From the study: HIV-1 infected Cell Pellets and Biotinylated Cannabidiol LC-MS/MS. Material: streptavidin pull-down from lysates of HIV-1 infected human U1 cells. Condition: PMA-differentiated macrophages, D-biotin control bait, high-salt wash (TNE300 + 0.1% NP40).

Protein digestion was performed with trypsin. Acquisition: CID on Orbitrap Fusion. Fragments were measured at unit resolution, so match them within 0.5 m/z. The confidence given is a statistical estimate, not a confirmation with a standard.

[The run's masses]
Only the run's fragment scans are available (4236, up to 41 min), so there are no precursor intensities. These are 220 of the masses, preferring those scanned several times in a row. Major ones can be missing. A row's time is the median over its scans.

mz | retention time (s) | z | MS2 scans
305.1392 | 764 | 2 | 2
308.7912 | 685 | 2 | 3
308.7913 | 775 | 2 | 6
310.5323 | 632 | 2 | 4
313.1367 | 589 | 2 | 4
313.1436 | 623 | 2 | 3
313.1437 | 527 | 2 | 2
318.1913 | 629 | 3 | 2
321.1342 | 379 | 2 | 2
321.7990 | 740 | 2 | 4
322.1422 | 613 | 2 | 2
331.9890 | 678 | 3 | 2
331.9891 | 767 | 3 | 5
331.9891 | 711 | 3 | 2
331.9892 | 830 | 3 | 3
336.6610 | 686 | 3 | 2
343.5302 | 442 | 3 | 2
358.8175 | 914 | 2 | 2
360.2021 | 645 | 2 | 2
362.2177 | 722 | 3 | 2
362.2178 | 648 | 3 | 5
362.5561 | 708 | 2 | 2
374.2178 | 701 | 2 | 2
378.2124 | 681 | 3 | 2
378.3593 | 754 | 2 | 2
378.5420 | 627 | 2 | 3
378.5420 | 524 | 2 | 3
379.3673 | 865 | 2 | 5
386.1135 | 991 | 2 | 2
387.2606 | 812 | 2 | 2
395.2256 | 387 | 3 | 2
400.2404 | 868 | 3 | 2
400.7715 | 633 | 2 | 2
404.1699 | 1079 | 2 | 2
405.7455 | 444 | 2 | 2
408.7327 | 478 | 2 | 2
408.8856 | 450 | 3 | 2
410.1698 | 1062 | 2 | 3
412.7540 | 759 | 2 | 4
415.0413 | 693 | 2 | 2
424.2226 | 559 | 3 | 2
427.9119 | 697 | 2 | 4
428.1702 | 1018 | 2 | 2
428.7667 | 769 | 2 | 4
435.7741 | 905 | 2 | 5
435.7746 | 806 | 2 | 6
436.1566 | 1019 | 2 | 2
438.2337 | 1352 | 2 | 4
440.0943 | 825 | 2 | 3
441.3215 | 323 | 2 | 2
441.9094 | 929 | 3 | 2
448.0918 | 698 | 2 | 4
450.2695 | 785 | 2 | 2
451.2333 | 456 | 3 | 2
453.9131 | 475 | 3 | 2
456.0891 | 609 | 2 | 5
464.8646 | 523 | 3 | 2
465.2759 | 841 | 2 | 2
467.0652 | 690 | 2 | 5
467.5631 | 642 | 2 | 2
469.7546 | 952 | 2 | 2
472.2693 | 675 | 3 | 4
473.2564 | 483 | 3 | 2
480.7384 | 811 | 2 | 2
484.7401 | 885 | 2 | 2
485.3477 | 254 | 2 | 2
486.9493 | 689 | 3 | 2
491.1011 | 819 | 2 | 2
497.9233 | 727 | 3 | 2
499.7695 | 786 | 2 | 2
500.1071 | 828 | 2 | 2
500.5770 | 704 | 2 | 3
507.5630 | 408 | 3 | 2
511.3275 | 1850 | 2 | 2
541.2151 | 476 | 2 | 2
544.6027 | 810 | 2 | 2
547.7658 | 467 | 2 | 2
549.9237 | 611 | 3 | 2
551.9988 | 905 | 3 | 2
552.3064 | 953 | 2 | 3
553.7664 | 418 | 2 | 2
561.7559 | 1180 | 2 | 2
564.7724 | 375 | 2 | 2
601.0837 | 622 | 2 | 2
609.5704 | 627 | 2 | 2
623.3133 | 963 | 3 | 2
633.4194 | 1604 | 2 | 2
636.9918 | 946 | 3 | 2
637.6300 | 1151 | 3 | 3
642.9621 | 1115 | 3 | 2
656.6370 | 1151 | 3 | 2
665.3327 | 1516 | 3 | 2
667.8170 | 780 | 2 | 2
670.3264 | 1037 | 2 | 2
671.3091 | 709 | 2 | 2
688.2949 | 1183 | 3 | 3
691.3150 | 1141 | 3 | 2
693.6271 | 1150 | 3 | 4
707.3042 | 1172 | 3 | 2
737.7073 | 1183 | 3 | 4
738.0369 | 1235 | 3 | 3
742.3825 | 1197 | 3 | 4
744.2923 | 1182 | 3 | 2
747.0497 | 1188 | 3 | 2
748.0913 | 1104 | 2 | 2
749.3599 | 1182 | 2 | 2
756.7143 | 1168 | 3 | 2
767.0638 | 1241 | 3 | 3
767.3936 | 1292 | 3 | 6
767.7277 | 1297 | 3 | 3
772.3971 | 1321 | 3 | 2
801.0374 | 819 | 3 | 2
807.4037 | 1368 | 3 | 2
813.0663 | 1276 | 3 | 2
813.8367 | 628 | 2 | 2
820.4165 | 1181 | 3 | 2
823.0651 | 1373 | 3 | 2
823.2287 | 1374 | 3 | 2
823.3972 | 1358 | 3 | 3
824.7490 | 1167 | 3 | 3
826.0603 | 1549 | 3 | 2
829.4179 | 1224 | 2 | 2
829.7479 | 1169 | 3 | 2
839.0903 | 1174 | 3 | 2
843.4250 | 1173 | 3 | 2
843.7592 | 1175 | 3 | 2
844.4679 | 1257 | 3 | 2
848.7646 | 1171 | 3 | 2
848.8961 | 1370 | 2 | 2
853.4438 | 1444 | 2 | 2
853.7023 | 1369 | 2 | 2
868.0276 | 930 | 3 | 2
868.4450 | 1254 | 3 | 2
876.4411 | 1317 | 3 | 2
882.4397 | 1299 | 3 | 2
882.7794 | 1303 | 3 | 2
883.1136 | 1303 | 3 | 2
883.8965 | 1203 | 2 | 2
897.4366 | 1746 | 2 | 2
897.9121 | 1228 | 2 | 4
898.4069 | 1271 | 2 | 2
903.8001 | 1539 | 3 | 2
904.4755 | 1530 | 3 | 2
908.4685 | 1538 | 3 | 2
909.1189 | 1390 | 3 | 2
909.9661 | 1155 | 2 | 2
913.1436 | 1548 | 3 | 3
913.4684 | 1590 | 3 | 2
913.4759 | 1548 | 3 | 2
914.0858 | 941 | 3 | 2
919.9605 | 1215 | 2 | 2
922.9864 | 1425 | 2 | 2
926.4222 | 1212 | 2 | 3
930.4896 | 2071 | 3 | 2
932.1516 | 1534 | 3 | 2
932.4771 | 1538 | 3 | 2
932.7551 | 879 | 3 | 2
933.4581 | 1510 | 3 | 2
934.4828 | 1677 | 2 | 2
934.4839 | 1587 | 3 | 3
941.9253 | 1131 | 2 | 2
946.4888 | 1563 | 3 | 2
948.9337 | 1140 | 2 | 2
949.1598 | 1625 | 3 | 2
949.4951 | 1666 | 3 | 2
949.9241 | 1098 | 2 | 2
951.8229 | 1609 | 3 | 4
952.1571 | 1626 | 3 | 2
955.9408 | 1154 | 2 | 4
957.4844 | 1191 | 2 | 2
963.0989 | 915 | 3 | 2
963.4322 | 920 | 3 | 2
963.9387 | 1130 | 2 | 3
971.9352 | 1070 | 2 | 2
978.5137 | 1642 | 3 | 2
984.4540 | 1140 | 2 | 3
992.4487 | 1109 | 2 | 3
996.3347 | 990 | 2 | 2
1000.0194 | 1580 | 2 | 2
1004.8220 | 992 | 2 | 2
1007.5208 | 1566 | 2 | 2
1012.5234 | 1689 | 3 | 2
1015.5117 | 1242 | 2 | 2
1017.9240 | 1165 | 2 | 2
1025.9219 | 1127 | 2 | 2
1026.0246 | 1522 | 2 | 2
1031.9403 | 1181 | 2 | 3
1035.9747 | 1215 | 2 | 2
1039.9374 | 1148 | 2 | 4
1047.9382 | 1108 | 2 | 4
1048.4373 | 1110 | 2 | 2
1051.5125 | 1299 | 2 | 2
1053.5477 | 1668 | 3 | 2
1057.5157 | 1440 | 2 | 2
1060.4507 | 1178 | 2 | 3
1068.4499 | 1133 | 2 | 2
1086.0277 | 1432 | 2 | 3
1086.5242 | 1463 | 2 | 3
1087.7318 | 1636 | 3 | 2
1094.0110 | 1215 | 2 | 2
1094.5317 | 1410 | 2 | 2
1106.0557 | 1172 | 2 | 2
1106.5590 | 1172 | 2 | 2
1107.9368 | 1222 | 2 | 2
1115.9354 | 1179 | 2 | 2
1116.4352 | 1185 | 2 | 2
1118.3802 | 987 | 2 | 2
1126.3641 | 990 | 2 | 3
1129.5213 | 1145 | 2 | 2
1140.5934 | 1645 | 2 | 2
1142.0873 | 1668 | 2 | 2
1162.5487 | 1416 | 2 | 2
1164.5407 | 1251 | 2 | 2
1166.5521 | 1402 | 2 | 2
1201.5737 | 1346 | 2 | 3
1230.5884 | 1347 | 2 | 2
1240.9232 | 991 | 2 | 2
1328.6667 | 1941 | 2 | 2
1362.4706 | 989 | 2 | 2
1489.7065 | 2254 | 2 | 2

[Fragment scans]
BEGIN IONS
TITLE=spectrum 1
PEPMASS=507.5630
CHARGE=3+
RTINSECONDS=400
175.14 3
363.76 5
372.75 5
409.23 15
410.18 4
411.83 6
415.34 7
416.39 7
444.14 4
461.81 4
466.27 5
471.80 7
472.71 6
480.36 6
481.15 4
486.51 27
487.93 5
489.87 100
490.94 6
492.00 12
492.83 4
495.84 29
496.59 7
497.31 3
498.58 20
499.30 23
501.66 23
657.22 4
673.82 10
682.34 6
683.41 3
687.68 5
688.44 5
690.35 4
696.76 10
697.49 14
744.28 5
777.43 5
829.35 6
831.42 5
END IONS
Labelled peaks:
ion	m/z
y1 +R	175.14
y3 +PH	409.23
y5 +M[Oxidation]T	657.22
y6 +S	744.28
y6(2+)	372.75
y7 +S	831.42
y7(2+)	416.39
y11(2+)	696.76
b5	690.35
b6 +S	777.43
b11(2+)	673.82
prec-H2O(3+)	501.66
y3 isotope	410.18
Sequence: KC[Carbamidomethyl]QSWSSM[Oxidation]TPHR, 99%
Protein: Plasminogen (PLG, P00747)

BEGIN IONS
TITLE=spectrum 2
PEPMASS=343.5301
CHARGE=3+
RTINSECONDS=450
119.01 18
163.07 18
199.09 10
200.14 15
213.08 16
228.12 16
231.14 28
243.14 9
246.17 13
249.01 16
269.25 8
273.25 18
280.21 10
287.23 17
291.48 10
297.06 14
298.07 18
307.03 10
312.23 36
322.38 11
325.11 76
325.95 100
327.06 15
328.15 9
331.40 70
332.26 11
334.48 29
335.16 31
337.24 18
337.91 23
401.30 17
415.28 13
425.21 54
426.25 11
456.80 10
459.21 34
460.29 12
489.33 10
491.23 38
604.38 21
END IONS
Labelled peaks:
ion	m/z
y2 +HR	312.23
y3 +I	425.21
b4	491.23
b4(2+)	246.17
b5 +L	604.38
y3 isotope	426.25
Sequence: RYNGLIHR, 95%
Protein: Large ribosomal subunit protein eL28 (RPL28, P46779)

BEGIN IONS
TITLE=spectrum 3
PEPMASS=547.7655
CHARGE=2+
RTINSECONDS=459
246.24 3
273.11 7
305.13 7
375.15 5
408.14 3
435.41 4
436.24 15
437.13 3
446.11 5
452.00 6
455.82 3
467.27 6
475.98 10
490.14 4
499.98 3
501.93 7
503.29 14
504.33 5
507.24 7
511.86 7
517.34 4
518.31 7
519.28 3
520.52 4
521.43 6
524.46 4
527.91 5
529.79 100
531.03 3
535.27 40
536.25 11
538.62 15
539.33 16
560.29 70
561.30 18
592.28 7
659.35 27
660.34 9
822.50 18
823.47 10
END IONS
Labelled peaks:
ion	m/z
y2 +AR	246.24
y3 +E	375.15
y4 +A	446.11
y5 +G	503.29
y6 +G	560.29
y7 +V	659.35
y8 +Y	822.50
y9(2+) +Q	475.98
b3 +SGQ	273.11
b4 +Y	436.24
b5 +V	535.27
b6 +G	592.28
b5-H2O	517.34
b5-NH3	518.31
a4	408.14
a5	507.24
prec-H2O(2+)	538.62
b4 isotope	437.13
b5 isotope	536.25
y6 isotope	561.30
y7 isotope	660.34
y8 isotope	823.47
Sequence: SGQYVGGAEAR, 99%
Protein: Streptavidin (P22629, Streptomyces avidinii), a common contaminant

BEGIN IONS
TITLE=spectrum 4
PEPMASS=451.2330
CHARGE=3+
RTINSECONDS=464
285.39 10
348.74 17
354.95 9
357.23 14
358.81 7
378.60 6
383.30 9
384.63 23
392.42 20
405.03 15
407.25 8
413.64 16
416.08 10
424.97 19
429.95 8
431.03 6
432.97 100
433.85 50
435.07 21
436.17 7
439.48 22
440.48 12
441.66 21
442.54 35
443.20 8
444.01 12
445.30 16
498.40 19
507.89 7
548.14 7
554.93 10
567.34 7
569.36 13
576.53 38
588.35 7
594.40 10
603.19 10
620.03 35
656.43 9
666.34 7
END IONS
Labelled peaks:
ion	m/z
y3 +LPK	357.23
y5 +PD	569.36
y5(2+)	285.39
y6 +S	656.43
y8(2+) +DD	444.01
y9(2+) +K	507.89
y10(2+) +H	576.53
y11(2+) +S	620.03
b6(2+)	348.74
b7(2+) +S	392.42
b9(2+) +PD	498.40
b10(2+) +L	554.93
y10-H2O(2+)	567.34
prec-H2O(3+)	445.30
Sequence: LSHKDDSPDLPK, 99%
Protein: Albumin (ALB, P02769, Bos taurus), a common contaminant

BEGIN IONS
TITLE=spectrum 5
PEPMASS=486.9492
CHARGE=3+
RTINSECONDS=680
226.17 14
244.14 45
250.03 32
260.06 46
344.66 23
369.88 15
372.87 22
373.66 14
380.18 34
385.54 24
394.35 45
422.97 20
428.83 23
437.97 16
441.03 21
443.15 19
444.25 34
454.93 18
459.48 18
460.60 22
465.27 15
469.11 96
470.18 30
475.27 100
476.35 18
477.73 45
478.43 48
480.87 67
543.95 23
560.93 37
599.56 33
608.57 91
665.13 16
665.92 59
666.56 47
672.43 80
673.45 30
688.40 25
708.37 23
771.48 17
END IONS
Labelled peaks:
ion	m/z
y2 +PK	244.14
y6	672.43
y7 +V	771.48
y8(2+) +H	454.93
y10(2+) +PD	560.93
y12(2+) +PL	665.92
b2 +KP	226.17
b6	688.40
b6(2+)	344.66
b7(2+) +V	394.35
b8(2+) +S	437.97
b10(2+) +IV	543.95
b11(2+) +E	608.57
b8-H2O(2+)	428.83
y6 isotope	673.45
Sequence: KPLPDHVSIVEPK, 99%
Protein: Small ribosomal subunit protein uS3 (RPS3, P23396)

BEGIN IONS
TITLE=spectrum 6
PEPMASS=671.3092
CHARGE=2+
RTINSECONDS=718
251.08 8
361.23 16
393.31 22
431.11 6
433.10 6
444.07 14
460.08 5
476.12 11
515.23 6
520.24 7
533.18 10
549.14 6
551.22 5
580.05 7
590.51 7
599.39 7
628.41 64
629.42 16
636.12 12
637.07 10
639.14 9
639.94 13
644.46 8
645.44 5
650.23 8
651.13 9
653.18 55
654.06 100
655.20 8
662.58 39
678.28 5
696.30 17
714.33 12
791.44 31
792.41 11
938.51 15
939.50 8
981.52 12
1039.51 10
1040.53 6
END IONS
Labelled peaks:
ion	m/z
y3 +ADR	361.23
y6 +PGI	628.41
y7 +Y	791.44
y8 +M[Oxidation]	938.51
y9 +T	1039.51
y9(2+)	520.24
y11(2+) +GT	599.39
b6	551.22
b7 +Y	714.33
b10 +PGI	981.52
y11-H2O(2+)	590.51
b6-H2O	533.18
b7-H2O	696.30
prec-H2O(2+)	662.58
y6 isotope	629.42
y7 isotope	792.41
y8 isotope	939.50
y9 isotope	1040.53
Sequence: SGGTTM[Oxidation]YPGIADR, 99%
Protein: Actin, cytoplasmic 1 (ACTB, P60709) (or a close relative)

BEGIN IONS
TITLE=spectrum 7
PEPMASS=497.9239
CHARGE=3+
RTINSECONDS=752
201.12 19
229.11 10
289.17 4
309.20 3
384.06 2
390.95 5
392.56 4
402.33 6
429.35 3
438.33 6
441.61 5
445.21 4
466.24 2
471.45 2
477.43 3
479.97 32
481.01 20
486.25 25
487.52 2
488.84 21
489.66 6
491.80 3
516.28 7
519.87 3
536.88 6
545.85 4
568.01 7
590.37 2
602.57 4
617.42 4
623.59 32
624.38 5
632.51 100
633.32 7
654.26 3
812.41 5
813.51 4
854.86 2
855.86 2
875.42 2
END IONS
Labelled peaks:
ion	m/z
y2 +NR	289.17
y3 +L	402.33
y4 +N	516.28
y5 +T	617.42
y5(2+)	309.20
y6(2+) +Y	390.95
y9(2+) +RPT	568.01
y10(2+) +E	632.51
b2 +DI	229.11
b7	875.42
b7(2+)	438.33
b8(2+) +T	488.84
b9(2+) +N	545.85
y10-H2O(2+)	623.59
b8-H2O(2+)	479.97
a2	201.12
a4	486.25
Sequence: DIERPTYTNLNR, 99%
Protein: Tubulin alpha-1B chain (TUBA1B, P68363) (or a close relative)

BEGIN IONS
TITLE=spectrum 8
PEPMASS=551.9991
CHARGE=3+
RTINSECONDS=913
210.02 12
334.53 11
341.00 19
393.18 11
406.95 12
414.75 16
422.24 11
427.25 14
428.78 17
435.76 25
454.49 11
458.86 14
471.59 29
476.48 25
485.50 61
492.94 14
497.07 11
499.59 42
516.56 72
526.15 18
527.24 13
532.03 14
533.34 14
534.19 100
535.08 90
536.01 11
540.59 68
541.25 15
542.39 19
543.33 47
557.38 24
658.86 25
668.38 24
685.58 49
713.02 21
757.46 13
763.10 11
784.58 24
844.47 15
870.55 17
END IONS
Labelled peaks:
ion	m/z
y5	557.38
y6 +Q	685.58
y7 +V	784.58
b4	499.59
b6 +EE	757.46
b7 +I	870.55
b7(2+)	435.76
b8(2+) +V	485.50
y6-NH3	668.38
b8-H2O(2+)	476.48
b9-H2O(2+)	540.59
y7(2+) or b10-H2O(3+)	393.18
Sequence: KKELEEIVQPIISK, 90%
Protein: Endoplasmic reticulum chaperone BiP (HSPA5, P11021)

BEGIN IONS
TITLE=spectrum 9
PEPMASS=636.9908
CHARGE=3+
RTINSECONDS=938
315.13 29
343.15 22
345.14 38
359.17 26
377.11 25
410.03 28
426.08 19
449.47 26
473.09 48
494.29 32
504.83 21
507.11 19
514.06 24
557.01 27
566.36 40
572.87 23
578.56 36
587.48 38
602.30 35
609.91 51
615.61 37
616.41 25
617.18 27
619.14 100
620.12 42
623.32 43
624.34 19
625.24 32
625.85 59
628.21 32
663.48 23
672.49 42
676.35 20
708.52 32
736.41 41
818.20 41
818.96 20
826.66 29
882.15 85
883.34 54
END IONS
Labelled peaks:
ion	m/z
y4	494.29
y5 +E	623.32
y6 +L	736.41
y9(2+) +TQM[Oxidation]	557.01
y11(2+) +C[Carbamidomethyl]A	672.49
b6	566.36
b10(2+)	514.06
b11(2+) +M[Oxidation]	587.48
b13(2+) +LE	708.52
b16(2+) +SM[Oxidation]I	882.15
y11-H2O(2+)	663.48
b10-H2O(2+)	504.83
y5 isotope	624.34
Sequence: AGKPVIC[Carbamidomethyl]ATQM[Oxidation]LESM[Oxidation]IK, 99%
Protein: Pyruvate kinase PKM (PKM, P14618)

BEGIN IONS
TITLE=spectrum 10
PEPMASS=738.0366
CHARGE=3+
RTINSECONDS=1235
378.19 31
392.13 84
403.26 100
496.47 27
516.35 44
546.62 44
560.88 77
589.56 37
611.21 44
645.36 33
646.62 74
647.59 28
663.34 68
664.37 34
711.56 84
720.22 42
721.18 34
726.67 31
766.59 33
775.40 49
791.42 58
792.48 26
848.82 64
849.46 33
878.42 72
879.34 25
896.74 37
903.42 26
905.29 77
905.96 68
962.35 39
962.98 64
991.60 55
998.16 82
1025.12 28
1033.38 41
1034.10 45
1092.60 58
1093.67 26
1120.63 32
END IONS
Labelled peaks:
ion	m/z
y4	403.26
y5 +I	516.35
y6 +F	663.34
y7 +Q	791.42
y10 +GN[Deamidated]E	1092.60
y11(2+) +E	611.21
b8	878.42
b9 +L	991.60
b9(2+)	496.47
b10 +E	1120.63
b10(2+)	560.88
b11(2+) +G	589.56
b13(2+) +N[Deamidated]E	711.56
b15(2+) +QF	848.82
b17(2+) +IN	962.35
b18(2+) +A	998.16
b19(2+) +A	1033.38
y6-H2O	645.36
y8-NH3	903.42
y7 isotope	792.48
b8 isotope	879.34
y10 isotope	1093.67
Sequence: LGEHNIDVLEGN[Deamidated]EQFINAAK, 70%; alternatively LGEHNIDVLEGNEQ[Deamidated]FINAAK, 20%
Positional isomers that this scan does not fully resolve.
Protein: Trypsin (P00761, Sus scrofa), a common contaminant

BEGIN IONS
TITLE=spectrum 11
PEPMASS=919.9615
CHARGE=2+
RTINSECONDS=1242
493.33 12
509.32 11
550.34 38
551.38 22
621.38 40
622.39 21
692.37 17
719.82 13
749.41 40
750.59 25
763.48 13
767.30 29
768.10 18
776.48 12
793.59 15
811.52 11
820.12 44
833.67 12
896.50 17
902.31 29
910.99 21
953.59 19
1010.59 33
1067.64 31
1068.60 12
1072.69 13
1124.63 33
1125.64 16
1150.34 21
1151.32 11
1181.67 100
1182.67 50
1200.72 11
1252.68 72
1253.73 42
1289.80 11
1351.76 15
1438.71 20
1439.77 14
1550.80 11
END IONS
Labelled peaks:
ion	m/z
y5	493.33
y6 +G	550.34
y7 +A	621.38
y8 +A	692.37
y9 +G	749.41
y10 +F	896.50
y11 +G	953.59
y12 +G	1010.59
y13 +G	1067.64
y14 +G	1124.63
y15 +G	1181.67
y16 +A	1252.68
y17 +V	1351.76
y18 +S	1438.71
y18(2+)	719.82
y19(2+) +I	776.48
y20(2+) +S	820.12
b16	1289.80
b19 +GGF	1550.80
b10-H2O	811.52
b13-H2O	1072.69
b15-H2O	1200.72
prec-H2O(2+)	910.99
y7 isotope	622.39
y9 isotope	750.59
y13 isotope	1068.60
y14 isotope	1125.64
y15 isotope	1182.67
y16 isotope	1253.73
y18 isotope	1439.77
Sequence: SISISVAGGGGGFGAAGGFGGR, 99%
Protein: Keratin, type II cytoskeletal 2 epidermal (KRT2, P35908) (or a close relative), a common contaminant

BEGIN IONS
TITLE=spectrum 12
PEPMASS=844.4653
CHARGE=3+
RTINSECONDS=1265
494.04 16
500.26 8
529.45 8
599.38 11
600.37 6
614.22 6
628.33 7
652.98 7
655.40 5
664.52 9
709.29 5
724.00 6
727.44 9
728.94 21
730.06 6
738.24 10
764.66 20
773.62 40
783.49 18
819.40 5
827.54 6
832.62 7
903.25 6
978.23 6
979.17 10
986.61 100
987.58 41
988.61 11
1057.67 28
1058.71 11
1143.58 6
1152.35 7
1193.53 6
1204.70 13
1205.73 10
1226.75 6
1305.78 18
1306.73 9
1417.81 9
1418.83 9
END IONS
Labelled peaks:
ion	m/z
y9	986.61
y9(2+)	494.04
y10 +A	1057.67
y10(2+)	529.45
y11 +F	1204.70
y12 +T	1305.78
y17(2+)	903.25
y22(2+)	1152.35
b6	599.38
b7 +K	727.44
b12	1226.75
b13(2+) +T	664.52
b14(2+) +F	738.24
b15(2+) +A	773.62
b19(2+)	978.23
b13-H2O(2+)	655.40
b15-H2O(2+)	764.66
b14-H2O(2+) or y21-H2O(3+)	728.94
y9 isotope	987.58
y10 isotope	1058.71
y11 isotope	1205.73
y12 isotope	1306.73
Sequence: VETGVLKPGM[Oxidation]VVTFAPVNVTTEVK, 90%
Protein: Elongation factor 1-alpha 1 (EEF1A1, P68104) (or a close relative)

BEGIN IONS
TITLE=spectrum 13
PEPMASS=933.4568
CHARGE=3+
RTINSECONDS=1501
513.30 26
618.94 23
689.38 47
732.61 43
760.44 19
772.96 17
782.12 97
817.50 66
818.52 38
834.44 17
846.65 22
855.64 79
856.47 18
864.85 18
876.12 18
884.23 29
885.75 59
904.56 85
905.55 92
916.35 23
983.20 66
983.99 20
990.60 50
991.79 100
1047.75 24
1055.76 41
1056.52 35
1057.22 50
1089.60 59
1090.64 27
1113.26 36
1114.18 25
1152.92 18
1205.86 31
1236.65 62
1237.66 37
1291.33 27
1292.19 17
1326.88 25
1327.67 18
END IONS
Labelled peaks:
ion	m/z
y6	689.38
y7 +A	760.44
y8 +G	817.50
y9 +S	904.56
y11 +GQ	1089.60
y12 +F	1236.65
y12(2+)	618.94
y18(2+)	983.20
y20(2+) +IF	1113.26
y22(2+) +GQ	1205.86
y24(3+) +PF	885.75
b8	834.44
b9 +R	990.60
b13(2+)	732.61
b14(2+) +V	782.12
b15(2+) +F	855.64
b16(2+) +G	884.23
b18(2+) +QS	991.79
b20(2+) +GA	1055.76
b24(2+)	1291.33
b25(2+) +A	1326.88
y19-H2O(2+)	1047.75
b14-H2O(2+)	772.96
b15-H2O(2+)	846.65
y8 isotope	818.52
y11 isotope	1090.64
y12 isotope	1237.66
Sequence: SGPFGQIFRPDNFVFGQSGAGNNWAK, 99%
Protein: Tubulin beta chain (TUBB, P07437) (or a close relative)

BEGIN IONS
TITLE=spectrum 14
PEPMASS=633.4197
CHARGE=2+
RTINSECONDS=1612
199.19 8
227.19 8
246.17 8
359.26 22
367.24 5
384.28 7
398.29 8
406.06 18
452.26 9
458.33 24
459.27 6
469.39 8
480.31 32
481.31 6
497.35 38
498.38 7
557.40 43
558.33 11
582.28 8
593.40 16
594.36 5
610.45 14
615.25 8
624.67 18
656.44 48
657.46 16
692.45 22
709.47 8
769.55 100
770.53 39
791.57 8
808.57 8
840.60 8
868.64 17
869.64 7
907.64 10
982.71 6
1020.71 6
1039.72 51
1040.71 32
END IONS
Labelled peaks:
ion	m/z
y2 +AR	246.17
y3 +L	359.26
y4 +V	458.33
y5 +V	557.40
y6 +V	656.44
y7 +L	769.55
y8 +V	868.64
y9 +N	982.71
y10 +G	1039.72
b2 +LL	227.19
b4 +GN	398.29
b5 +V	497.35
b6 +L	610.45
b7 +V	709.47
b8 +V	808.57
b9 +V	907.64
b10 +L	1020.71
b5-NH3	480.31
b6-NH3	593.40
b7-NH3	692.45
b8-NH3	791.57
a2	199.19
a5	469.39
prec-H2O(2+)	624.67
y4 isotope	459.27
b5-NH3 isotope	481.31
b5 isotope	498.38
y5 isotope	558.33
b6-NH3 isotope	594.36
y6 isotope	657.46
y7 isotope	770.53
y8 isotope	869.64
y10 isotope	1040.71
Sequence: LLGNVLVVVLAR, 99%
Protein: Hemoglobin fetal subunit beta (P02081, Bos taurus) (or a close relative), a common contaminant

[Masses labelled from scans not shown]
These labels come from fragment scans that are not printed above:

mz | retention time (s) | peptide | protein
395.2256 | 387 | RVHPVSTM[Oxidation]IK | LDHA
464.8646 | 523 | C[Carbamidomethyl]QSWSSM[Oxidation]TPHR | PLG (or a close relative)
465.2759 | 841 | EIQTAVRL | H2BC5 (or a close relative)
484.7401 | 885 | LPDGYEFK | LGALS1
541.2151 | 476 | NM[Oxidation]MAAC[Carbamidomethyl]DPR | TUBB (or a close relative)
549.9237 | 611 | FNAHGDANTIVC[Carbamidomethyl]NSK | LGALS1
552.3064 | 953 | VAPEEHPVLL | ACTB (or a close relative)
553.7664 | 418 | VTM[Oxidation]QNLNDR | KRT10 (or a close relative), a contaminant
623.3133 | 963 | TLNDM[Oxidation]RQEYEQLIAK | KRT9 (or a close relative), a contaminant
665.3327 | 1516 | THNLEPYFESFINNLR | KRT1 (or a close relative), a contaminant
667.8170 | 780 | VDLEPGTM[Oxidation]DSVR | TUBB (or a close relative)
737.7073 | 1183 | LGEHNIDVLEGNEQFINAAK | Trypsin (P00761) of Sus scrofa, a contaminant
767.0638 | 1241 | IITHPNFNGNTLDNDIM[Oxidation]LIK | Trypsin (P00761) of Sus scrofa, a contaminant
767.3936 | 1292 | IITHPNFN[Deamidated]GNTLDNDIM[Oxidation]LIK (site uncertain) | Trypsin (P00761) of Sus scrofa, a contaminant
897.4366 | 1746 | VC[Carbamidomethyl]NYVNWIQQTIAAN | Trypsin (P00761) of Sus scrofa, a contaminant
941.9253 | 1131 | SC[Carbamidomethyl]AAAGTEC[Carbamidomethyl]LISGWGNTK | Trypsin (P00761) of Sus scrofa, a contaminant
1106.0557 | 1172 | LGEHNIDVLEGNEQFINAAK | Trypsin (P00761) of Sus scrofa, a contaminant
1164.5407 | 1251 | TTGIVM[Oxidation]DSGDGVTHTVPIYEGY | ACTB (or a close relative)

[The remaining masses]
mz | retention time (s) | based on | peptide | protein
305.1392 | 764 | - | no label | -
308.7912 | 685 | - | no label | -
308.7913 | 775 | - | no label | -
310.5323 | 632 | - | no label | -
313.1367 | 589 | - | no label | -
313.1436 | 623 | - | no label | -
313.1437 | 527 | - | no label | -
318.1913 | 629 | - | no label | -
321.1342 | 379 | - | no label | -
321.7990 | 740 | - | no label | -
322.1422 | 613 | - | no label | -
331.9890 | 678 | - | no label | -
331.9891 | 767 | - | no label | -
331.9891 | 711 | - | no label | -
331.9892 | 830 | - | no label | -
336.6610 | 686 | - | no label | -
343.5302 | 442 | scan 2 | RYNGLIHR | RPL28
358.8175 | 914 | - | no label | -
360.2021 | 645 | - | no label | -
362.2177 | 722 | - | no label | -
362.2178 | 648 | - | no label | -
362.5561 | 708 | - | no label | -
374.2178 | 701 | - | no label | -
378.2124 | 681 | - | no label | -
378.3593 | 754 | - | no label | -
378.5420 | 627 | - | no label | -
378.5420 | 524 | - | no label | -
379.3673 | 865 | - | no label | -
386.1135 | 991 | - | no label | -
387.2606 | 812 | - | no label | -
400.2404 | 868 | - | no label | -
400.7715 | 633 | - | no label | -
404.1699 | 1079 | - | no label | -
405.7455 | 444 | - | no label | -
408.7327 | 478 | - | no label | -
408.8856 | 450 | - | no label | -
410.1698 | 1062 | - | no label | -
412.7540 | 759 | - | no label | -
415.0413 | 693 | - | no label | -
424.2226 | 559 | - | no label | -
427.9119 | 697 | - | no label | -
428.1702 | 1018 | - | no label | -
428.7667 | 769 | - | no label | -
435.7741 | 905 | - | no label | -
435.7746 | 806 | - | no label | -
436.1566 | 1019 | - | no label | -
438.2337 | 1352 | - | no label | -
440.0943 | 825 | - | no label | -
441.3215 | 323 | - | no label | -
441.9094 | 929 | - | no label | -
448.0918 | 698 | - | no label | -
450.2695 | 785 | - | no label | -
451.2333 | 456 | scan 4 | LSHKDDSPDLPK | ALB of Bos taurus, a contaminant
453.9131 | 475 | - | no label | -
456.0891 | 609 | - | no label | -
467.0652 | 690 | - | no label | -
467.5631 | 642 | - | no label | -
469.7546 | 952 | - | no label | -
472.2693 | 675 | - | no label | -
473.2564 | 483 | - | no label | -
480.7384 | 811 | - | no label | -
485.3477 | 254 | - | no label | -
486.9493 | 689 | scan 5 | KPLPDHVSIVEPK | RPS3
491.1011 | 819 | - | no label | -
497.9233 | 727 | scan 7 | DIERPTYTNLNR | TUBA1B (or a close relative)
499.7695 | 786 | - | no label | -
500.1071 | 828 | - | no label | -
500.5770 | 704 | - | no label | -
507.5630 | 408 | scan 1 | KC[Carbamidomethyl]QSWSSM[Oxidation]TPHR | PLG
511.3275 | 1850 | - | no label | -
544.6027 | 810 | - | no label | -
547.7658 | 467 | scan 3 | SGQYVGGAEAR | Streptavidin (P22629) of Streptomyces avidinii, a contaminant
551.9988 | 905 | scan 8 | KKELEEIVQPIISK | HSPA5
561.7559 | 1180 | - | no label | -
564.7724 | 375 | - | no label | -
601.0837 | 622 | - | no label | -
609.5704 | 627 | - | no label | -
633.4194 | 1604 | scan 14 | LLGNVLVVVLAR | Hemoglobin fetal subunit beta (P02081) of Bos taurus (or a close relative), a contaminant
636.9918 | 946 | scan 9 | AGKPVIC[Carbamidomethyl]ATQM[Oxidation]LESM[Oxidation]IK | PKM
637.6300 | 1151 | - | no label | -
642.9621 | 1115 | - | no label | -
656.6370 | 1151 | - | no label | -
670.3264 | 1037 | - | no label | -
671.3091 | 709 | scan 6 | SGGTTM[Oxidation]YPGIADR | ACTB (or a close relative)
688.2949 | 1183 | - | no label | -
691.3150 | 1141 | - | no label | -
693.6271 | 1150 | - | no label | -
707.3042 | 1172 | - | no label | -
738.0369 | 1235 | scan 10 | LGEHNIDVLEGN[Deamidated]EQFINAAK (site uncertain) | Trypsin (P00761) of Sus scrofa, a contaminant
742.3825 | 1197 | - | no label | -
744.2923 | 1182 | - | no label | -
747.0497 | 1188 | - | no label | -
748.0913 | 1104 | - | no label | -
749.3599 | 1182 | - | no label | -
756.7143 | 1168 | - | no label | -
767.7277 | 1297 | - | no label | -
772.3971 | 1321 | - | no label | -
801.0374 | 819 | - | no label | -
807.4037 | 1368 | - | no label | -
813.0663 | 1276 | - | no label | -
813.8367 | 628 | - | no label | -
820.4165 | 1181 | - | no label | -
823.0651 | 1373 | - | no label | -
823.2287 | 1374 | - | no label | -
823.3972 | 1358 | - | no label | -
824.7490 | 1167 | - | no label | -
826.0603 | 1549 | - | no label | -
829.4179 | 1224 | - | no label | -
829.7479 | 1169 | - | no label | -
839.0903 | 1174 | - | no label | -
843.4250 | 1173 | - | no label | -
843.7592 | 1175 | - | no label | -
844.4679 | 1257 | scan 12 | VETGVLKPGM[Oxidation]VVTFAPVNVTTEVK | EEF1A1 (or a close relative)
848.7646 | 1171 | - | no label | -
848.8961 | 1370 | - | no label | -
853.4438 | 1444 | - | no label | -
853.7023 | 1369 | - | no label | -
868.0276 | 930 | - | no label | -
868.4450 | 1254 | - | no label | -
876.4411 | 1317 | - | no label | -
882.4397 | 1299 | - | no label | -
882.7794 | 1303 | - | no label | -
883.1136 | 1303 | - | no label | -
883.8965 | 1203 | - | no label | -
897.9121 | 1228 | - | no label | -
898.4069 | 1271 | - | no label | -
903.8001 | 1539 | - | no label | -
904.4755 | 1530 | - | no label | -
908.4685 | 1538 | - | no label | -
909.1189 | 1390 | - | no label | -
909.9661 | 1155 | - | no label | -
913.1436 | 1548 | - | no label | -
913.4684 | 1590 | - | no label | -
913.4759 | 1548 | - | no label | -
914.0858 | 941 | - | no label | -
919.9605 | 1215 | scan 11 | SISISVAGGGGGFGAAGGFGGR | KRT2 (or a close relative), a contaminant
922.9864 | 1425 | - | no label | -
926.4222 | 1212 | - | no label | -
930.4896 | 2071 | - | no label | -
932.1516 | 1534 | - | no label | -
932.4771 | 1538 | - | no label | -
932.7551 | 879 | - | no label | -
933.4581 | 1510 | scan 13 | SGPFGQIFRPDNFVFGQSGAGNNWAK | TUBB (or a close relative)
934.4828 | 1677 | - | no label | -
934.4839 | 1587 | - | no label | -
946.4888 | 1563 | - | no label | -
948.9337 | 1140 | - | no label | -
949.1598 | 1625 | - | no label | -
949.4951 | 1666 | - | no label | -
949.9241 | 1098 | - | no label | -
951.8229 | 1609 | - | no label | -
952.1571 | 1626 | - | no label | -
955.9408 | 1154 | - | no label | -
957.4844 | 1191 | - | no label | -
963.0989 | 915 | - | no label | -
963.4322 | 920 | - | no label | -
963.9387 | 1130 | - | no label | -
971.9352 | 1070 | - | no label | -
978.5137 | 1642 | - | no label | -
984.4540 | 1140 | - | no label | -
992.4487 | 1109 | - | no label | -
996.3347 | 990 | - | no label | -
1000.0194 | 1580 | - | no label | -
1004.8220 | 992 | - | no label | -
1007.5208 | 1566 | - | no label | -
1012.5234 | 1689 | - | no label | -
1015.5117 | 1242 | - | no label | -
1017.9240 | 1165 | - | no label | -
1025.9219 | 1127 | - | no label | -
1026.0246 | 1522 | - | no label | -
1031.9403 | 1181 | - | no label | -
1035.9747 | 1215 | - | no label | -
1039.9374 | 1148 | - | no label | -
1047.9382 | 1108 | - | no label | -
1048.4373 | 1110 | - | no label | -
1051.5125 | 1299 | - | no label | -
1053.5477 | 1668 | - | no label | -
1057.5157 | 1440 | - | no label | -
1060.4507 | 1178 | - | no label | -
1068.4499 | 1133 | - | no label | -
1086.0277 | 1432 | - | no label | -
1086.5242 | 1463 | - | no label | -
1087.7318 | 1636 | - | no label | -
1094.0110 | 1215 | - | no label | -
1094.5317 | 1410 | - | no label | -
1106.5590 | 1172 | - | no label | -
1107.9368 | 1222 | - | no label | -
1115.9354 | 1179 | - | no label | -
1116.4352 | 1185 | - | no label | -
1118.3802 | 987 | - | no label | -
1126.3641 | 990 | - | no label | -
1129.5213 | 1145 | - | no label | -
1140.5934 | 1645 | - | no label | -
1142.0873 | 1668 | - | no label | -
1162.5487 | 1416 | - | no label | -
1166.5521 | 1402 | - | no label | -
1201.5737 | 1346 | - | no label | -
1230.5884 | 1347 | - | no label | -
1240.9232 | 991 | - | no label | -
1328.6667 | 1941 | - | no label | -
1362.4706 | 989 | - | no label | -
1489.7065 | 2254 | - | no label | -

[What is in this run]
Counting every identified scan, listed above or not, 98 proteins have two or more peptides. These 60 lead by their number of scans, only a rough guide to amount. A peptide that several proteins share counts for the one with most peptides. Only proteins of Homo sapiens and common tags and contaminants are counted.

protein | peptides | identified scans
Trypsin (P00761, Sus scrofa), a common contaminant | 12 | 59
Actin, cytoplasmic 1 (ACTB, P60709) | 34 | 47
Myosin-9 (MYH9, P35579) | 30 | 32
Keratin, type II cytoskeletal 1 (KRT1, P04264), a common contaminant | 23 | 30
Tubulin beta chain (TUBB, P07437) | 21 | 28
Keratin, type I cytoskeletal 9 (KRT9, P35527), a common contaminant | 15 | 22
Keratin, type I cytoskeletal 10 (KRT10, P13645), a common contaminant | 13 | 19
Tubulin alpha-1B chain (TUBA1B, P68363) (or a close relative) | 16 | 17
ATP synthase F(1) complex subunit alpha, mitochondrial (ATP5F1A, P25705) | 15 | 15
Galectin-1 (LGALS1, P09382) | 11 | 14
L-lactate dehydrogenase A chain (LDHA, P00338) | 12 | 13
Hemoglobin fetal subunit beta (P02081, Bos taurus), a common contaminant | 10 | 12
Elongation factor 1-alpha 1 (EEF1A1, P68104) (or a close relative) | 9 | 12
Keratin, type II cytoskeletal 2 epidermal (KRT2, P35908), a common contaminant | 11 | 11
Heat shock cognate 71 kDa protein (HSPA8, P11142) | 9 | 11
Stress-70 protein, mitochondrial (HSPA9, P38646) | 10 | 10
Small ribosomal subunit protein eS4, X isoform (RPS4X, P62701) | 8 | 9
Endoplasmic reticulum chaperone BiP (HSPA5, P11021) | 8 | 9
Large ribosomal subunit protein uL4 (RPL4, P36578) | 7 | 9
Histone H2A type 1-D (H2AC7, P20671) (or a close relative) | 7 | 8
Heat shock protein HSP 90-beta (HSP90AB1, P08238) | 7 | 8
Peptidyl-prolyl cis-trans isomerase A (PPIA, P62937) | 7 | 8
Histone H2B type 1-D (H2BC5, P58876) (or a close relative) | 6 | 8
Plasminogen (PLG, P00747) | 5 | 8
Large ribosomal subunit protein eL6 (RPL6, Q02878) | 7 | 7
Large ribosomal subunit protein P2 (RPLP2, P05387) | 7 | 7
Signal transducer and activator of transcription 1-alpha/beta (STAT1, P42224) | 7 | 7
Sulfide:quinone oxidoreductase, mitochondrial (SQOR, Q9Y6N5) | 6 | 7
Pyruvate kinase PKM (PKM, P14618) | 6 | 7
Albumin (ALB, P02769, Bos taurus), a common contaminant | 6 | 7
Protein disulfide-isomerase A3 (PDIA3, P30101) | 6 | 6
Streptavidin (P22629, Streptomyces avidinii), a common contaminant | 5 | 6
ATP synthase peripheral stalk subunit OSCP, mitochondrial (ATP5PO, P48047) | 4 | 6
Dynamin-2 (DNM2, P50570) | 5 | 5
Tripeptidyl-peptidase 1 (TPP1, O14773) | 5 | 5
Ras-related C3 botulinum toxin substrate 2 (RAC2, P15153) | 5 | 5
Small ribosomal subunit protein uS3 (RPS3, P23396) | 4 | 5
Endoplasmin (HSP90B1, P14625) | 4 | 4
60 kDa heat shock protein, mitochondrial (HSPD1, P10809) | 4 | 4
ATP-dependent 6-phosphofructokinase, platelet type (PFKP, Q01813) | 4 | 4
Small ribosomal subunit protein uS11 (RPS14, P62263) | 4 | 4
Coatomer subunit alpha (COPA, P53621) | 4 | 4
Large ribosomal subunit protein uL16 (RPL10, P27635) (or a close relative) | 3 | 4
Large ribosomal subunit protein uL13 (RPL13A, P40429) | 3 | 3
Large ribosomal subunit protein uL30 (RPL7, P18124) | 3 | 3
Gelsolin (GSN, P06396) | 3 | 3
Plastin-2 (LCP1, P13796) | 3 | 3
E3 ubiquitin/ISG15 ligase TRIM25 (TRIM25, Q14258) | 3 | 3
Glyceraldehyde-3-phosphate dehydrogenase (GAPDH, P04406) | 3 | 3
Isocitrate dehydrogenase [NADP], mitochondrial (IDH2, P48735) | 3 | 3
Myosin light polypeptide 6 (MYL6, P60660) | 3 | 3
Heterogeneous nuclear ribonucleoprotein M (HNRNPM, P52272) | 3 | 3
Keratin, type I cytoskeletal 16 (KRT16, P08779), a common contaminant | 3 | 3
Large ribosomal subunit protein uL5 (RPL11, P62913) | 3 | 3
Alpha-enolase (ENO1, P06733) | 3 | 3
Small ribosomal subunit protein uS4 (RPS9, P46781) | 3 | 3
Isocitrate dehydrogenase [NAD] subunit beta, mitochondrial (IDH3B, O43837) | 3 | 3
Large ribosomal subunit protein eL28 (RPL28, P46779) | 3 | 3
Large ribosomal subunit protein eL20 (RPL18A, Q02543) | 3 | 3
Small ribosomal subunit protein uS10 (RPS20, P60866) | 3 | 3